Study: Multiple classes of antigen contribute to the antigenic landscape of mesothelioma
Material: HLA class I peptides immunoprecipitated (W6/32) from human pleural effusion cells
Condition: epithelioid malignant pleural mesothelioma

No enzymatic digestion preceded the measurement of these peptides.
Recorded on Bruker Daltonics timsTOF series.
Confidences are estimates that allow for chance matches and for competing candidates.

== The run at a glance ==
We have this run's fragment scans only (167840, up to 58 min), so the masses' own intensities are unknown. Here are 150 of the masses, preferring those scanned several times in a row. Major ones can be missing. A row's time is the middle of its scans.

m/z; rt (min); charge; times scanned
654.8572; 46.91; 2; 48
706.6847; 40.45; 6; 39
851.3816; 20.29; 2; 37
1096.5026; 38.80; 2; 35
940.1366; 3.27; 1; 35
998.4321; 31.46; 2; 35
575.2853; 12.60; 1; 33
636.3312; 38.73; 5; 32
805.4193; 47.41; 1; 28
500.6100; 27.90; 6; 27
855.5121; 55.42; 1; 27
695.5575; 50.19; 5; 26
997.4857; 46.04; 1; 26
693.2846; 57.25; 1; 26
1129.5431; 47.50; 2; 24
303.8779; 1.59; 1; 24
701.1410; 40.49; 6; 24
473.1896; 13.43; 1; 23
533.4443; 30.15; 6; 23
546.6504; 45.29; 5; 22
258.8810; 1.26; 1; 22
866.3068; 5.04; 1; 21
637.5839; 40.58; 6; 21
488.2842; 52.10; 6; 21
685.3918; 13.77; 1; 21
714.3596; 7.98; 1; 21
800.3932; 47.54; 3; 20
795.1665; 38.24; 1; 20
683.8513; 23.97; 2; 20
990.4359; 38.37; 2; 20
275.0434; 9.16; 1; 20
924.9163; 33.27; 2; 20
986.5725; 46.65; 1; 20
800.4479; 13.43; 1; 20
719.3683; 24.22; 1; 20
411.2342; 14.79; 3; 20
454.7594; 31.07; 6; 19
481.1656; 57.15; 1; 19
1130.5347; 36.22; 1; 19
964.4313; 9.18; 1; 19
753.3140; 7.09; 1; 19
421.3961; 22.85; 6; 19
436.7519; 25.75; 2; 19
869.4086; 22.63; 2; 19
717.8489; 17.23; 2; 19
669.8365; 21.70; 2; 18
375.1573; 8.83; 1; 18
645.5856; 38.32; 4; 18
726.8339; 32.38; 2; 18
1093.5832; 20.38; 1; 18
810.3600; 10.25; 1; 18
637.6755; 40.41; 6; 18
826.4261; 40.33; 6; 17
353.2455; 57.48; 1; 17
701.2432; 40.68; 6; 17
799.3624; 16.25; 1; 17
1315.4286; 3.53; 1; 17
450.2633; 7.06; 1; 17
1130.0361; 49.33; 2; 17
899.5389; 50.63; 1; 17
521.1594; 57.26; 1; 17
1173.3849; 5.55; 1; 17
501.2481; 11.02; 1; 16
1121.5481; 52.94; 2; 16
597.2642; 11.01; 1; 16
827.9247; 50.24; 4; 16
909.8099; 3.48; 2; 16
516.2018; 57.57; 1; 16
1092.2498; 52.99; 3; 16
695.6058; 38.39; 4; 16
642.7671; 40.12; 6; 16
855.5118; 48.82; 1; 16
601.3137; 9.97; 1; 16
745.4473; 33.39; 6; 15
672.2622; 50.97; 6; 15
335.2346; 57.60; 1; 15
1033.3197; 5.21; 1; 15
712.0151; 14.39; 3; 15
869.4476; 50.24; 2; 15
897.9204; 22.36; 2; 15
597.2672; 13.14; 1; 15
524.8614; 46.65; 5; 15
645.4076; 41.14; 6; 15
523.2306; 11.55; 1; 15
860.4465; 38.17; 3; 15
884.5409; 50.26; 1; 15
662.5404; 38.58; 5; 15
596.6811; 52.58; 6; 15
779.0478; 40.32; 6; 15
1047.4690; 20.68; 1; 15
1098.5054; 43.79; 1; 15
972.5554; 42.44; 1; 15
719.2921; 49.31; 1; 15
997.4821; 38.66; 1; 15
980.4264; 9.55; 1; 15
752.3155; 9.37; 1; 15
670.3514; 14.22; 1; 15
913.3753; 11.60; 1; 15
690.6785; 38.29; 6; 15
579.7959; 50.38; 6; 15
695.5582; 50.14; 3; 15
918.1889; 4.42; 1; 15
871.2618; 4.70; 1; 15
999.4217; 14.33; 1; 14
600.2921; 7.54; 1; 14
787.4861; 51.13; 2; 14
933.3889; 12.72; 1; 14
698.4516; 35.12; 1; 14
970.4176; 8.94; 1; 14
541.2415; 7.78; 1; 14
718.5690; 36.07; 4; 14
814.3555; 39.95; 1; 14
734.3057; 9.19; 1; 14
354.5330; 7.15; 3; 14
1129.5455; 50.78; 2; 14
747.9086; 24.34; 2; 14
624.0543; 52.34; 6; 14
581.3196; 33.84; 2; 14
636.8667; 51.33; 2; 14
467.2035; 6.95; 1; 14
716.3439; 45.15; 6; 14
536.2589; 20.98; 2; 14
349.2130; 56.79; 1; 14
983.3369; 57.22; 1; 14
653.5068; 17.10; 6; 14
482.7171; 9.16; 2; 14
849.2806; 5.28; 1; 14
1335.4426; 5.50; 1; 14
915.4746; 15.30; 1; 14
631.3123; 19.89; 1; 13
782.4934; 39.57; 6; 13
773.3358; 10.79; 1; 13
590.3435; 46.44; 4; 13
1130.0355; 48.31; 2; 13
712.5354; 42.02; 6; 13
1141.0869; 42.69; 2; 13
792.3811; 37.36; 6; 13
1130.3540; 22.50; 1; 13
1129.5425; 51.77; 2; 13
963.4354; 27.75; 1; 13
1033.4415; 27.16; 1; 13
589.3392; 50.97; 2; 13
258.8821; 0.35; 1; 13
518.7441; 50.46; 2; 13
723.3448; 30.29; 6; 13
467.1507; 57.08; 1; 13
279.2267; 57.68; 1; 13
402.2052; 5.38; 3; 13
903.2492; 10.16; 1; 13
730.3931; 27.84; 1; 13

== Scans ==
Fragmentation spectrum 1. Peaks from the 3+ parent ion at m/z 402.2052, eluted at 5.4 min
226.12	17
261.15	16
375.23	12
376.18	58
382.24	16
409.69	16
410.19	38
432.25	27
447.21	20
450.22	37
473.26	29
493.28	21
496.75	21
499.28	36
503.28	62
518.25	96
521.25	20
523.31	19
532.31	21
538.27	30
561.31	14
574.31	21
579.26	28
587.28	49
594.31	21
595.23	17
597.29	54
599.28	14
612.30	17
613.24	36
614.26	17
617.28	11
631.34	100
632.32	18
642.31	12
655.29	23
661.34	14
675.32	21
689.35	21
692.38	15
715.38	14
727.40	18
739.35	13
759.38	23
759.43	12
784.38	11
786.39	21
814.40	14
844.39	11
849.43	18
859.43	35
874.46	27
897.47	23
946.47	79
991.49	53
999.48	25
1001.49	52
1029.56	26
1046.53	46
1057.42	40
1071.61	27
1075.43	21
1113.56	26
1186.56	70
Peak assignments: 261.15: y2 +NK | 376.18: y3 +D | 447.21: y4 +A | 518.25: y5 +A | 631.34: y6 +I | 759.43: y7 +K | 874.46: y8 +D | 473.26: y9 2+ +A | 1046.53: y10 +T | 574.31: y11 2+ +T | 521.25: b11-NH3 2+
Best candidate: GTTADKIAADNK
Est. probability: 0.99
Protein: Immunoglobulin G-binding protein A (spa, P38507, Staphylococcus aureus), a common contaminant

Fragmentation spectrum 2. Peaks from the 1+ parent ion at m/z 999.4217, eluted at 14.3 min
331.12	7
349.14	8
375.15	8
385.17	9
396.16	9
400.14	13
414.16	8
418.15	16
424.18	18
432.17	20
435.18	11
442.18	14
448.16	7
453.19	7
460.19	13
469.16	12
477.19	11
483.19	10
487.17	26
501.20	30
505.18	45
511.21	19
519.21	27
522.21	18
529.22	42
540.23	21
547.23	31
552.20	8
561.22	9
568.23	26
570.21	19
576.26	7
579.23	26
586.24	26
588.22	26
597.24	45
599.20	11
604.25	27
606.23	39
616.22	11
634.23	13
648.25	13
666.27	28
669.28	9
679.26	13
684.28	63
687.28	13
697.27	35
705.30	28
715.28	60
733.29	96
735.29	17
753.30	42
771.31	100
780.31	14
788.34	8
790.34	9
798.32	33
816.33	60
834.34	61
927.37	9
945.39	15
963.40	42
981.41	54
Peak assignments: 396.16: y3 +ETF | 453.19: y4 +G | 540.23: y5 +S | 597.24: y6 +G | 684.28: y7 +S | 771.31: y8 +S | 460.19: b5 | 547.23: b6 +S | 604.25: b7 +G | 733.29: b8 +E | 834.34: b9 +T | 435.18: y4-H2O | 522.21: y5-H2O | 579.23: y6-H2O | 666.27: y7-H2O | 753.30: y8-H2O | 442.18: b5-H2O | 529.22: b6-H2O | 586.24: b7-H2O | 715.28: b8-H2O | 816.33: b9-H2O | 576.26: a7 | 705.30: a8 | 981.41: precursor-H2O | 331.12: int(GSGE) | 375.15: int(SGET)
Best candidate: EVSSGSGETF
Est. probability: 0.99
Protein: Allograft inflammatory factor 1 (AIF1, P55008)

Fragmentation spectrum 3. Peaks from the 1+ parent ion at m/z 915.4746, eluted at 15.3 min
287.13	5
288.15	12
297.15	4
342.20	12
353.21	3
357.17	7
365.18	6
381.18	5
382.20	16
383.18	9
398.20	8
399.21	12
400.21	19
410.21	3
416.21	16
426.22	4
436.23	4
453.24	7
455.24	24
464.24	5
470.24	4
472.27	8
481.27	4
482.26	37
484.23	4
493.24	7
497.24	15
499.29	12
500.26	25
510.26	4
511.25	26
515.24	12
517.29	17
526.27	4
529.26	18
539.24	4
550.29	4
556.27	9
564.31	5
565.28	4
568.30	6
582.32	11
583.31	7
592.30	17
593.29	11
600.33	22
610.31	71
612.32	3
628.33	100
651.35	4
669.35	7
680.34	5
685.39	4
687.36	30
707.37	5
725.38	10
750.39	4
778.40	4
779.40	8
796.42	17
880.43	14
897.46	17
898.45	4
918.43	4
Peak assignments: 288.15: y3 +PAT | 416.21: y4 +Q | 687.36: y7 +LGT | 342.20: b3 +VEL | 399.21: b4 +G | 500.26: b5 +T | 628.33: b6 +Q | 725.38: b7 +P | 796.42: b8 +A | 398.20: y4-H2O | 556.27: y6-H2O | 669.35: y7-H2O | 482.26: b5-H2O | 610.31: b6-H2O | 707.37: b7-H2O | 778.40: b8-H2O | 779.40: b8-NH3 | 472.27: a5 | 600.33: a6 | 897.46: precursor-H2O | 898.45: precursor-NH3 | 287.13: int(GTQ) | 297.15: int(QPA) | 400.21: int(LGTQ)
Best candidate: VELGTQPAT
Est. probability: 0.99
Protein: Apolipoprotein A-II (APOA2, P02652)

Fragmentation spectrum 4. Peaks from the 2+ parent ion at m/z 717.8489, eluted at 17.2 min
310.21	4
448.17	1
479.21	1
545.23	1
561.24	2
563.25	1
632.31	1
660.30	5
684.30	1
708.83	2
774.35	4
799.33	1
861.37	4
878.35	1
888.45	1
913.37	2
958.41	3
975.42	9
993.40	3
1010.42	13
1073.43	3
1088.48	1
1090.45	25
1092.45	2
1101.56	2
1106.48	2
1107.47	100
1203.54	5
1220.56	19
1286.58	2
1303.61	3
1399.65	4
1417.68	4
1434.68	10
Peak assignments: 448.17: y4 | 684.30: y6 +HV | 799.33: y7 +D | 913.37: y8 +N | 1010.42: y9 +P | 1107.47: y10 +P | 1220.56: y11 +L | 888.45: b8 | 1101.56: b10 +VN | 993.40: y9-NH3 | 1090.45: y10-NH3 | 545.23: y10-H2O 2+ | 1203.54: y11-NH3 | 310.21: b3-H2O | 708.83: precursor-H2O 2+ | 1434.68: precursor | 561.24: int(PPNDH) | 563.25: int(PNDHV) | 660.30: int(PPNDHV)
Best candidate: LTLPPNDHVNSNN
Est. probability: 0.99
Protein: Low affinity immunoglobulin gamma Fc region receptor II-c (FCGR2C, P31995) (or a close relative)

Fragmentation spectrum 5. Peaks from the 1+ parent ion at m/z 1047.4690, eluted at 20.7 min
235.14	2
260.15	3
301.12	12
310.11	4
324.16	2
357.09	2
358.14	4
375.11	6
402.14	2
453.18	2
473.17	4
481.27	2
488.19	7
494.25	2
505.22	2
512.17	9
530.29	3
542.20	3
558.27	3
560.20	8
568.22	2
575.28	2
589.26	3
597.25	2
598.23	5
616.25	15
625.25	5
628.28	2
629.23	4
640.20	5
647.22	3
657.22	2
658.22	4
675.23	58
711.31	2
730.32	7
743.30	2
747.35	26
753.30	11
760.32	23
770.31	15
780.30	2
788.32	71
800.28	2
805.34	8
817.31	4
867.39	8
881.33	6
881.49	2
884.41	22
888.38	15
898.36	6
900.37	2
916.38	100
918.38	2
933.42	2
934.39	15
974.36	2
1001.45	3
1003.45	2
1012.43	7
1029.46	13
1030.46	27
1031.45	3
Peak assignments: 260.15: y2 +QL | 575.28: y5 +SDL | 747.35: y7 +GD | 884.41: y8 +H | 301.12: b2 +YH | 358.14: b3 +G | 473.17: b4 +D | 560.20: b5 +S | 675.23: b6 +D | 788.32: b7 +L | 916.38: b8 +Q | 558.27: y5-NH3 | 730.32: y7-NH3 | 867.39: y8-NH3 | 542.20: b5-H2O | 657.22: b6-H2O | 770.31: b7-H2O | 898.36: b8-H2O | 647.22: a6 | 760.32: a7 | 888.38: a8 | 1029.46: precursor-H2O | 1030.46: precursor-NH3 | 310.11: int(HGD) | 375.11: int(GDSD) | 1031.45: precursor-NH3 13C
Best candidate: YHGDSDLQL
Est. probability: 0.99
Protein: Tubulin beta chain (TUBB, P07437) (or a close relative)

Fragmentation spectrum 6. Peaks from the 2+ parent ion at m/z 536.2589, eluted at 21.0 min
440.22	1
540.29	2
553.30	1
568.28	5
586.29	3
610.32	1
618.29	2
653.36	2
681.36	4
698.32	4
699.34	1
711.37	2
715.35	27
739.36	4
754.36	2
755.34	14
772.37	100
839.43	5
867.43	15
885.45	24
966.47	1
Peak assignments: 618.29: y4 | 715.35: y5 +P | 772.37: y6 +G | 885.45: y7 +I | 610.32: b6 | 739.36: b7 +E | 867.43: b8 +Q | 698.32: y5-NH3 | 754.36: y6-H2O | 755.34: y6-NH3 | 711.37: a7 | 839.43: a8 | 440.22: int(GPRE) | 699.34: y5-NH3 13C
Best candidate: DAIGPREQW
Est. probability: 0.99
Protein: Protein FRG1 (FRG1, Q14331)

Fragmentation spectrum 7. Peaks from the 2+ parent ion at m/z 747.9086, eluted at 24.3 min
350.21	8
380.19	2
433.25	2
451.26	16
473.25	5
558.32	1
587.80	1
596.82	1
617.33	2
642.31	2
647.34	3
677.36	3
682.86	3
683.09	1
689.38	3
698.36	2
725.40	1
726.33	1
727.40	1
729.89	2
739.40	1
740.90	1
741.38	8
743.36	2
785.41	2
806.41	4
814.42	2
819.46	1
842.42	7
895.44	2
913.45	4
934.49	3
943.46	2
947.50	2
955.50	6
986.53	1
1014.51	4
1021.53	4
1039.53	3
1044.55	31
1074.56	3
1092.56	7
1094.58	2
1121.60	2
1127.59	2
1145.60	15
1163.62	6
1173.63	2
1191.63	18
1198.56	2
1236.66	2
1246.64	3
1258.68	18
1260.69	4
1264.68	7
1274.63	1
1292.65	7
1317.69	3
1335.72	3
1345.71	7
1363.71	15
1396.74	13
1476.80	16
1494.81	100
Peak assignments: 947.50: y9 | 1044.55: y10 +P | 1145.60: y11 +T | 1258.68: y12 +L | 698.36: y13 2+ +H | 350.21: b3 +VHL | 451.26: b4 +T | 677.36: b6 +PE | 806.41: b7 +E | 934.49: b8 +K | 1021.53: b9 +S | 1092.56: b10 +A | 1191.63: b11 +V | 1363.71: b13 +TA | 1127.59: y11-H2O | 689.38: y13-H2O 2+ | 433.25: b4-H2O | 1074.56: b10-H2O | 1173.63: b11-H2O | 587.80: b11-NH3 2+ | 1345.71: b13-H2O | 1163.62: a11 | 1335.72: a13 | 739.40: precursor-NH3 2+ | 1494.81: precursor | 642.31: int(PEEKSA)
Best candidate: VHLTPEEKSAVTAL
Est. probability: 0.99
Protein: Hemoglobin subunit beta (HBB, P68871) (or a close relative)

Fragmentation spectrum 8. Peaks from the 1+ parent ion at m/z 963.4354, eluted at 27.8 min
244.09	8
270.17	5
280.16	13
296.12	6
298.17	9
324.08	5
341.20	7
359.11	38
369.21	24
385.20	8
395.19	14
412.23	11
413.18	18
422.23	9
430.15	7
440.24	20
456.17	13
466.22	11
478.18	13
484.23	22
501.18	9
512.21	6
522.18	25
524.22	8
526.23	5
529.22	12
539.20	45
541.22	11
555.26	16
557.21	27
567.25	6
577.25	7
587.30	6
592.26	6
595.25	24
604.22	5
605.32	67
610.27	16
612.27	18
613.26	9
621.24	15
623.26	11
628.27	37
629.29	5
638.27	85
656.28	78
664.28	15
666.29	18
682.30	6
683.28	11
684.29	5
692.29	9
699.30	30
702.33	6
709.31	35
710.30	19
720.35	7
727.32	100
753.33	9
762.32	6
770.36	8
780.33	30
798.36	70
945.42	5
Peak assignments: 605.32: y6 | 720.35: y7 +D | 244.09: b2 +NE | 359.11: b3 +D | 456.17: b4 +P | 557.21: b5 +T | 656.28: b6 +V | 727.32: b7 +A | 798.36: b8 +A | 587.30: y6-H2O | 702.33: y7-H2O | 539.20: b5-H2O | 638.27: b6-H2O | 709.31: b7-H2O | 710.30: b7-NH3 | 780.33: b8-H2O | 529.22: a5 | 770.36: a8 | 945.42: precursor-H2O | 280.16: int(PTV-H2O) | 298.17: int(PTV) | 369.21: int(PTVA) | 440.24: int(PTVAA)
Best candidate: NEDPTVAAF
Est. probability: 0.99
Protein: Protein mono-ADP-ribosyltransferase PARP9 (PARP9, Q8IXQ6)

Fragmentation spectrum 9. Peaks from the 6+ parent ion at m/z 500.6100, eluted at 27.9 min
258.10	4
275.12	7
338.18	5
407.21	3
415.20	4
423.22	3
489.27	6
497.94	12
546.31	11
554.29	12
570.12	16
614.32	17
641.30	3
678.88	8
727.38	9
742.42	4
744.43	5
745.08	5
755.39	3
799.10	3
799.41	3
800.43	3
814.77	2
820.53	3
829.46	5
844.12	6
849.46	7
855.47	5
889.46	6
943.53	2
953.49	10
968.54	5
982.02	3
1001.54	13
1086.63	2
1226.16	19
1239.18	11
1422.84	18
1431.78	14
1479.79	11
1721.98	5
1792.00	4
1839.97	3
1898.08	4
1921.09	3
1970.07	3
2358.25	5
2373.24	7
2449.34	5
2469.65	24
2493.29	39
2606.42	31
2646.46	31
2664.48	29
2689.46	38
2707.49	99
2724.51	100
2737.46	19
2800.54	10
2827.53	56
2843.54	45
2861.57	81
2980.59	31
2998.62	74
Peak assignments: 338.18: y2 +YR | 744.43: y5 +LHR | 1086.63: y8 +TLQ | 678.88: y10 2+ +RN | 2724.51: y22 | 2861.57: y23 +H | 275.12: b2 +HH | 489.27: b4 +TI | 614.32: y4-NH3 | 727.38: y5-NH3 | 855.47: y6-NH3 | 968.54: y7-NH3 | 2493.29: y20-NH3 | 2606.42: y21-NH3 | 2707.49: y22-NH3 | 2843.54: y23-H2O | 1422.84: y23-NH3 2+ | 415.20: b8-NH3 2+ | 2998.62: precursor
Best candidate: HHTIGGSRRAAWRRRNTLQLHRYR
Est. probability: 0.90
Protein: Large ribosomal subunit protein eL15 (RPL15, P61313)

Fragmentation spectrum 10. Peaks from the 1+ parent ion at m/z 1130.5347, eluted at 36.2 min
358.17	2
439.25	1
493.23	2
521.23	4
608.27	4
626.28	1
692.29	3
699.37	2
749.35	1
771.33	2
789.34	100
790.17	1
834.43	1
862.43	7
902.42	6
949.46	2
Peak assignments: 692.29: y5 | 789.34: y6 +P | 902.42: y7 +I | 439.25: b4 | 699.37: b6 +PY | 862.43: b7 +Y | 949.46: b8 +S | 771.33: y6-H2O | 834.43: a7 | 358.17: int(PPY) | 521.23: int(PPYY) | 608.27: int(PPYYS)
Best candidate: EVIPPYYSY
Est. probability: 0.99
Protein: Tyrosyl-DNA phosphodiesterase 2 (TDP2, O95551)

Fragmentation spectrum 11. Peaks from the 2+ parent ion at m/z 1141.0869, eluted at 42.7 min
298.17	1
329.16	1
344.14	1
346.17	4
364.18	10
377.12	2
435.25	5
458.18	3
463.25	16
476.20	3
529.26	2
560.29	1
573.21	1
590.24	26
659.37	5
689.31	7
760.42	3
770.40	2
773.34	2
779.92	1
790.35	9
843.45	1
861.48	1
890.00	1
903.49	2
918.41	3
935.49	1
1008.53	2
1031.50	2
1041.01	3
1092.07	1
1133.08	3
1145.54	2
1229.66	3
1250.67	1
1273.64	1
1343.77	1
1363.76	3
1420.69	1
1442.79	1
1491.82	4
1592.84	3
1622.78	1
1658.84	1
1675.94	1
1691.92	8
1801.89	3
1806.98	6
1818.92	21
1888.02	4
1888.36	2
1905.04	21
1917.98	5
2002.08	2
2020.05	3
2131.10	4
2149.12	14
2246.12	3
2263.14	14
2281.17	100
Peak assignments: 377.12: y3 +DEN | 476.20: y4 +V | 590.24: y5 +N | 689.31: y6 +V | 790.35: y7 +T | 918.41: y8 +Q | 1031.50: y9 +L | 1145.54: y10 +N | 1273.64: y11 +K | 1420.69: y12 +F | 1622.78: y14 +TT | 1818.92: y16 +PV | 1917.98: y17 +V | 1041.01: y18 2+ +Y | 364.18: b3 +VTY | 463.25: b4 +V | 560.29: b5 +P | 659.37: b6 +V | 760.42: b7 +T | 861.48: b8 +T | 1008.53: b9 +F | 1250.67: b11 +KN | 1363.76: b12 +L | 1491.82: b13 +Q | 1592.84: b14 +T | 1691.92: b15 +V | 903.49: b16 2+ +N | 1905.04: b17 +V | 2020.05: b18 +D | 2149.12: b19 +E | 458.18: y4-H2O | 573.21: y5-NH3 | 773.34: y7-NH3 | 1801.89: y16-NH3 | 346.17: b3-H2O | 843.45: b8-H2O | 1888.02: b17-NH3 | 2002.08: b18-H2O | 2131.10: b19-H2O | 435.25: a4 | 2281.17: precursor | 298.17: int(PVT) | 344.14: int(VDE)
Best candidate: VTYVPVTTFKNLQTVNVDEN
Est. probability: 0.99
Protein: Large ribosomal subunit protein eL31 (RPL31, P62899)

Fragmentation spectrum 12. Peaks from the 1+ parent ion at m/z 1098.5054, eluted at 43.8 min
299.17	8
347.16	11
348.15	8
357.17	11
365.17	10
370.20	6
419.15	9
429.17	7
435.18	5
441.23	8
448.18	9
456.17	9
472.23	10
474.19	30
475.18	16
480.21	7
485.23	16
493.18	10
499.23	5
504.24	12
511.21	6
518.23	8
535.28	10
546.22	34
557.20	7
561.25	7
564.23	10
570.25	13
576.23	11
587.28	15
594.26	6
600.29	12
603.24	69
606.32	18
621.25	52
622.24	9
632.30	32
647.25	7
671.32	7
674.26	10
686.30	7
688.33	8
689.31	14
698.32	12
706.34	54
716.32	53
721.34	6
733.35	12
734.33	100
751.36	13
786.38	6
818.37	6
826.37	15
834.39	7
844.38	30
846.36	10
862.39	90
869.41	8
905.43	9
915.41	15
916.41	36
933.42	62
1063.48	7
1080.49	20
Peak assignments: 365.17: y3 +QAF | 535.28: y5 +GL | 606.32: y6 +A | 721.34: y7 +D | 493.18: b4 | 564.23: b5 +A | 621.25: b6 +G | 734.33: b7 +L | 862.39: b8 +Q | 933.42: b9 +A | 546.22: b5-H2O | 603.24: b6-H2O | 716.32: b7-H2O | 844.38: b8-H2O | 915.41: b9-H2O | 916.41: b9-NH3 | 706.34: a7 | 834.39: a8 | 905.43: a9 | 1080.49: precursor-H2O | 299.17: int(GLQ) | 357.17: int(DAGL) | 370.20: int(AGLQ) | 435.18: int(TFDA) | 622.24: b6 13C
Best candidate: ETFDAGLQAF
Est. probability: 0.99
Protein: Spectrin alpha chain, non-erythrocytic 1 (SPTAN1, Q13813)

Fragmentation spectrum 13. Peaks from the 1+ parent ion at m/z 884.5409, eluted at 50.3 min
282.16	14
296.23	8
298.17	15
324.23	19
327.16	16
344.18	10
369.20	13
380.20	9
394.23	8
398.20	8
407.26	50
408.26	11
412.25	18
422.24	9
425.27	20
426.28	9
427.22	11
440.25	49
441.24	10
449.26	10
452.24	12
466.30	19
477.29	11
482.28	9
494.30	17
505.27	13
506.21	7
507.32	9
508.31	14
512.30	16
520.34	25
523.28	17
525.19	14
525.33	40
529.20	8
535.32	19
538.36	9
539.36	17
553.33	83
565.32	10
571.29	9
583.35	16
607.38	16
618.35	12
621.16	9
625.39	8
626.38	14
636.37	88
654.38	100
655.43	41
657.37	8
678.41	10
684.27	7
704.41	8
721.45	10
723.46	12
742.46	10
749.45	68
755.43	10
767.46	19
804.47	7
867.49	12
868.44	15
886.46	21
Peak assignments: 655.43: y6 | 742.46: y7 +S | 327.16: b4 | 440.25: b5 +I | 553.33: b6 +I | 654.38: b7 +T | 767.46: b8 +L | 422.24: b5-H2O | 535.32: b6-H2O | 636.37: b7-H2O | 749.45: b8-H2O | 412.25: a5 | 525.33: a6 | 626.38: a7 | 867.49: precursor-NH3 | 298.17: int(SPI) | 324.23: int(PII) | 369.20: int(ASPI) | 425.27: int(PIIT) | 538.36: int(PIITL) | 426.28: int(PIIT) 13C
Best candidate: AASPIITLV
Est. probability: 0.98
Protein: Nuclear pore membrane glycoprotein 210 (NUP210, Q8TEM1)

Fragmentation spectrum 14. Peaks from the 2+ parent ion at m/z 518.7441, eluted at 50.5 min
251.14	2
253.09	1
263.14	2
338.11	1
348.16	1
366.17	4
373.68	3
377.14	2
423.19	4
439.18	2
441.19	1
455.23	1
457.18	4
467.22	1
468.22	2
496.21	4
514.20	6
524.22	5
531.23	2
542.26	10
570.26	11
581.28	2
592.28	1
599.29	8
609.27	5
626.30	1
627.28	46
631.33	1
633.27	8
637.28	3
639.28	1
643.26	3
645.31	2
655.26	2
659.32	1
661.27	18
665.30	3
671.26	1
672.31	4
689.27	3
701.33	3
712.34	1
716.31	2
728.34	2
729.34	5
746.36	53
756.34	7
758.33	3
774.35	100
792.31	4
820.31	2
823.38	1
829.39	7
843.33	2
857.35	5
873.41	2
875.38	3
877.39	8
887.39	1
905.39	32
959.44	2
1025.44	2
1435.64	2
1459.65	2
Peak assignments: 263.14: y2 +ML | 467.22: y4 +GF | 251.14: b2 +IH | 366.17: b3 +D | 423.19: b4 +G | 570.26: b5 +F | 627.28: b6 +G | 774.35: b7 +F | 905.39: b8 +M | 348.16: b3-H2O | 609.27: b6-H2O | 756.34: b7-H2O | 887.39: b8-H2O | 542.26: a5 | 599.29: a6 | 746.36: a7 | 877.39: a8 | 253.09: int(HD) | 377.14: int(DGFG) | 457.18: int(HDGF)
Best candidate: IHDGFGFML
Est. probability: 0.99
Protein: Delta(14)-sterol reductase LBR (LBR, Q14739)

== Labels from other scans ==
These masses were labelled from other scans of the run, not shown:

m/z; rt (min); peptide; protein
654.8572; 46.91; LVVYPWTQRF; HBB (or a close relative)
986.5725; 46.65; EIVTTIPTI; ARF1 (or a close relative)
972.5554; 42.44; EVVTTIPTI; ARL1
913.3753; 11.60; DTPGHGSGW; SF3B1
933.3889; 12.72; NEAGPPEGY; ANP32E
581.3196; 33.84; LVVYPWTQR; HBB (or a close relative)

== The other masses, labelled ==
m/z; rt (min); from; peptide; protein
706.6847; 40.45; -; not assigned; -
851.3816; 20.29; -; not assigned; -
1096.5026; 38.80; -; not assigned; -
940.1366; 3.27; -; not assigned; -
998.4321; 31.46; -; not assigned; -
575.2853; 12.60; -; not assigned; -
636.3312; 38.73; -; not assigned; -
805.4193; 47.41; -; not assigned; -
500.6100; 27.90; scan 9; HHTIGGSRRAAWRRRNTLQLHRYR; RPL15
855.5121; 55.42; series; likely an ethoxylated polymer, one of a series with steps of C2H4O; -
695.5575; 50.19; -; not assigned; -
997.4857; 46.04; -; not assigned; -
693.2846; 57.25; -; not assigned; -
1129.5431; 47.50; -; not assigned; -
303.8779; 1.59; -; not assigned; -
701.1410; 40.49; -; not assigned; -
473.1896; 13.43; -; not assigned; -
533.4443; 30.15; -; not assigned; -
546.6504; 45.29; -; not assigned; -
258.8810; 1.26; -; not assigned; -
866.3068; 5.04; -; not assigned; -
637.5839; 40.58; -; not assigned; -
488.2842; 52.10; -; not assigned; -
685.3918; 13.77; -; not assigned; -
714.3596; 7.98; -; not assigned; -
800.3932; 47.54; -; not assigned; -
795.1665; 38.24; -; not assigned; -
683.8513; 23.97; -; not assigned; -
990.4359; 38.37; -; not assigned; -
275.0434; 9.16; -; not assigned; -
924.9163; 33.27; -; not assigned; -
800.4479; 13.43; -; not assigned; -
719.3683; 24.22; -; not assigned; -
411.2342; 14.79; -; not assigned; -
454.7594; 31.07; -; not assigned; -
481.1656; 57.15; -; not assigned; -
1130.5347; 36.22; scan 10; EVIPPYYSY; TDP2
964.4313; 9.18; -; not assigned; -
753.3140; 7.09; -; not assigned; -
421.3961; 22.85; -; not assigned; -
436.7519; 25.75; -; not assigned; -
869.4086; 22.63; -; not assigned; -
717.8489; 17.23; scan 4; LTLPPNDHVNSNN; FCGR2C (or a close relative)
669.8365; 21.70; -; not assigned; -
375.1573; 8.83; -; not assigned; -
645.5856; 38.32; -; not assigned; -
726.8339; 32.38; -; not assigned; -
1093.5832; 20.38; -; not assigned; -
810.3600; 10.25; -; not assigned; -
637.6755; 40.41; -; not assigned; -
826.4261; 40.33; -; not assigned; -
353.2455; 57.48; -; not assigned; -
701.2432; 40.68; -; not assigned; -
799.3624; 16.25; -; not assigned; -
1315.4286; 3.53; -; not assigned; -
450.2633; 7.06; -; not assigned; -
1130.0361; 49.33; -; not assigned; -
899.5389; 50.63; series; likely an ethoxylated polymer, one of a series with steps of C2H4O; -
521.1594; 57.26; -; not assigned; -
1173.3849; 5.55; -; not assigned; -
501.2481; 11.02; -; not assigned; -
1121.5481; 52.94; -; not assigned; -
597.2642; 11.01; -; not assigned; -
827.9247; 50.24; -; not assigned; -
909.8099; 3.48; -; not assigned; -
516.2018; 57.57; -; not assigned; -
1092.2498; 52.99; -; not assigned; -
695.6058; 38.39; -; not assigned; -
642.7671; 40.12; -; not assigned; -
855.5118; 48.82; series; likely an ethoxylated polymer, one of a series with steps of C2H4O; -
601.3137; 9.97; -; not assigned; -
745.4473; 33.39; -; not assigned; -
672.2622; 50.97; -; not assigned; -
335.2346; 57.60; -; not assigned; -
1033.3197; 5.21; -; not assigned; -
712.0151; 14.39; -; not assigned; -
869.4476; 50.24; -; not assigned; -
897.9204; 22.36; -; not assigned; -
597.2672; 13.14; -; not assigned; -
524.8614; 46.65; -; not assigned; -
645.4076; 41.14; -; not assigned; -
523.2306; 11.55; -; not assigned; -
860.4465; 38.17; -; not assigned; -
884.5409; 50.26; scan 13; AASPIITLV; NUP210
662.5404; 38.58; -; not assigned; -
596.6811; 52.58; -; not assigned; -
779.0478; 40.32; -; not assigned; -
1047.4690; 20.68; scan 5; YHGDSDLQL; TUBB (or a close relative)
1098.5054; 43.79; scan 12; ETFDAGLQAF; SPTAN1
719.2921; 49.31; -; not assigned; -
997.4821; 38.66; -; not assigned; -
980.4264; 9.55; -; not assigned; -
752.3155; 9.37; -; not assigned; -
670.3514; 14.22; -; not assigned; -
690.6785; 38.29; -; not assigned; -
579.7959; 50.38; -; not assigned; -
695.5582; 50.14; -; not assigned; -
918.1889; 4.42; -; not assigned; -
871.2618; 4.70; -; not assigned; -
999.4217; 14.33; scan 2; EVSSGSGETF; AIF1
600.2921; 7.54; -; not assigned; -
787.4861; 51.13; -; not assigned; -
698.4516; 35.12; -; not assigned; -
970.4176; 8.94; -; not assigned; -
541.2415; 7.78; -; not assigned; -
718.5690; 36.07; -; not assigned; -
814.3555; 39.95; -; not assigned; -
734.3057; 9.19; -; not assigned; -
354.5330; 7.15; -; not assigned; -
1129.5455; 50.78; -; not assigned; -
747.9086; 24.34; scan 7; VHLTPEEKSAVTAL; HBB (or a close relative)
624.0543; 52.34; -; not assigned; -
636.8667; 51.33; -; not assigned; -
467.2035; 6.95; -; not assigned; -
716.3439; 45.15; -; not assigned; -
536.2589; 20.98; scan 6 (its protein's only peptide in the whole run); DAIGPREQW; FRG1 (rests on one peptide)
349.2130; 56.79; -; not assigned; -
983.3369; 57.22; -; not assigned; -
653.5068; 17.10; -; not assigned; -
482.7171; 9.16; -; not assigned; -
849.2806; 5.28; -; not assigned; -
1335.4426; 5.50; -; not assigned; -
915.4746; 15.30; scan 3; VELGTQPAT; APOA2
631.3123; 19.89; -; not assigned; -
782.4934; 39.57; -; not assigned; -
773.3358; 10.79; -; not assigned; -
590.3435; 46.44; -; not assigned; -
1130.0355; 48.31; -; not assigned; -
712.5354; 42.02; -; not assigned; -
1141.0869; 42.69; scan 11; VTYVPVTTFKNLQTVNVDEN; RPL31
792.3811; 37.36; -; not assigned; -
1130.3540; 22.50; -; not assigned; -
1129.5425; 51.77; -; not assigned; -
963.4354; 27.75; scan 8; NEDPTVAAF; PARP9
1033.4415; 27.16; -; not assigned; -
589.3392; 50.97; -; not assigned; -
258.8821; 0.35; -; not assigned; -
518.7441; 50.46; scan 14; IHDGFGFML; LBR
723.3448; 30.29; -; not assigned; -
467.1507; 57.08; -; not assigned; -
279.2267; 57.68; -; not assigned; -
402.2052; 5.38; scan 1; GTTADKIAADNK; spa of Staphylococcus aureus, a contaminant
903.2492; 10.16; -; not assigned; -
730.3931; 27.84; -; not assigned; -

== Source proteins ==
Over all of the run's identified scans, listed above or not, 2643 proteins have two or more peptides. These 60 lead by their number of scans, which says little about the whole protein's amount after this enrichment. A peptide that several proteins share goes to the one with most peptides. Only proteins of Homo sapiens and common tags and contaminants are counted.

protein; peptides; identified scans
Hemoglobin subunit alpha (HBA1, P69905); 175; 300
Hemoglobin subunit beta (HBB, P68871); 108; 222
Vimentin (VIM, P08670); 94; 131
Fibrinogen alpha chain (FGA, P02671); 85; 116
Keratin, type II cytoskeletal 8 (KRT8, P05787); 70; 81
Immunoglobulin G-binding protein A (spa, P38507, Staphylococcus aureus), a common contaminant; 37; 75
Actin, cytoplasmic 1 (ACTB, P60709); 44; 63
HLA class I histocompatibility antigen, B alpha chain (HLA-B, P01889); 33; 62
Heterogeneous nuclear ribonucleoprotein U (HNRNPU, Q00839); 40; 55
Tubulin alpha-1B chain (TUBA1B, P68363) (or a close relative); 44; 53
Immunoglobulin gamma-1 heavy chain (P0DOX5); 40; 52
Large ribosomal subunit protein eL24 (RPL24, P83731); 38; 52
Heterogeneous nuclear ribonucleoproteins A2/B1 (HNRNPA2B1, P22626); 38; 49
Heterogeneous nuclear ribonucleoprotein A1 (HNRNPA1, P09651); 41; 47
Neuroblast differentiation-associated protein AHNAK (AHNAK, Q09666); 25; 43
Large ribosomal subunit protein eL13 (RPL13, P26373); 27; 41
Heme oxygenase 1 (HMOX1, P09601); 19; 41
E3 ubiquitin-protein ligase RNF213 (RNF213, Q63HN8); 33; 38
Spectrin alpha chain, non-erythrocytic 1 (SPTAN1, Q13813); 33; 37
Heterogeneous nuclear ribonucleoproteins C1/C2 (HNRNPC, P07910); 27; 37
Large ribosomal subunit protein eL31 (RPL31, P62899); 27; 37
Albumin (ALB, P02768); 26; 35
Large ribosomal subunit protein uL16 (RPL10, P27635); 23; 35
Perilipin-2 (PLIN2, Q99541); 21; 35
Pre-mRNA-processing-splicing factor 8 (PRPF8, Q6P2Q9); 26; 34
Small ribosomal subunit protein uS17 (RPS11, P62280); 27; 33
Heterogeneous nuclear ribonucleoprotein A0 (HNRNPA0, Q13151); 24; 33
Thioredoxin-interacting protein (TXNIP, Q9H3M7); 14; 32
Plectin (PLEC, Q15149); 27; 30
Cytochrome c oxidase subunit 7C, mitochondrial (COX7C, P15954); 23; 30
Integrin beta-2 (ITGB2, P05107); 18; 30
Filamin-A (FLNA, P21333); 24; 29
Fibrinogen beta chain (FGB, P02675); 19; 29
Nesprin-2 (SYNE2, Q8WXH0); 25; 28
Small ribosomal subunit protein uS13 (RPS18, P62269); 23; 28
Deoxynucleoside triphosphate triphosphohydrolase SAMHD1 (SAMHD1, Q9Y3Z3); 17; 27
DNA-dependent protein kinase catalytic subunit (PRKDC, P78527); 22; 26
Complement C3 (C3, P01024); 21; 26
Small ribosomal subunit protein uS5 (RPS2, P15880); 20; 26
Myosin-9 (MYH9, P35579); 17; 26
Exportin-1 (XPO1, O14980); 23; 25
Keratin, type I cytoskeletal 18 (KRT18, P05783); 20; 25
Small ribosomal subunit protein uS7 (RPS5, P46782); 15; 25
WD40 repeat-containing protein SMU1 (SMU1, Q2TAY7); 8; 25
Probable ATP-dependent RNA helicase DDX5 (DDX5, P17844); 22; 24
Heat shock protein HSP 90-beta (HSP90AB1, P08238); 21; 24
Large ribosomal subunit protein uL18 (RPL5, P46777); 16; 24
Beta-2-microglobulin (B2M, P61769); 16; 24
Heat shock cognate 71 kDa protein (HSPA8, P11142); 13; 24
Heterogeneous nuclear ribonucleoprotein H (HNRNPH1, P31943); 21; 23
Large ribosomal subunit protein uL29 (RPL35, P42766); 21; 23
Tubulin beta chain (TUBB, P07437); 20; 23
Large ribosomal subunit protein eL15 (RPL15, P61313); 11; 23
Prelamin-A/C (LMNA, P02545); 22; 22
Heterogeneous nuclear ribonucleoprotein F (HNRNPF, P52597); 18; 22
Large ribosomal subunit protein eL39 (RPL39, P62891); 15; 22
Exportin-2 (CSE1L, P55060); 21; 21
Heterogeneous nuclear ribonucleoprotein U-like protein 2 (HNRNPUL2, Q1KMD3); 15; 21
Fructose-bisphosphate aldolase A (ALDOA, P04075); 15; 21
Nucleolin (NCL, P19338); 12; 21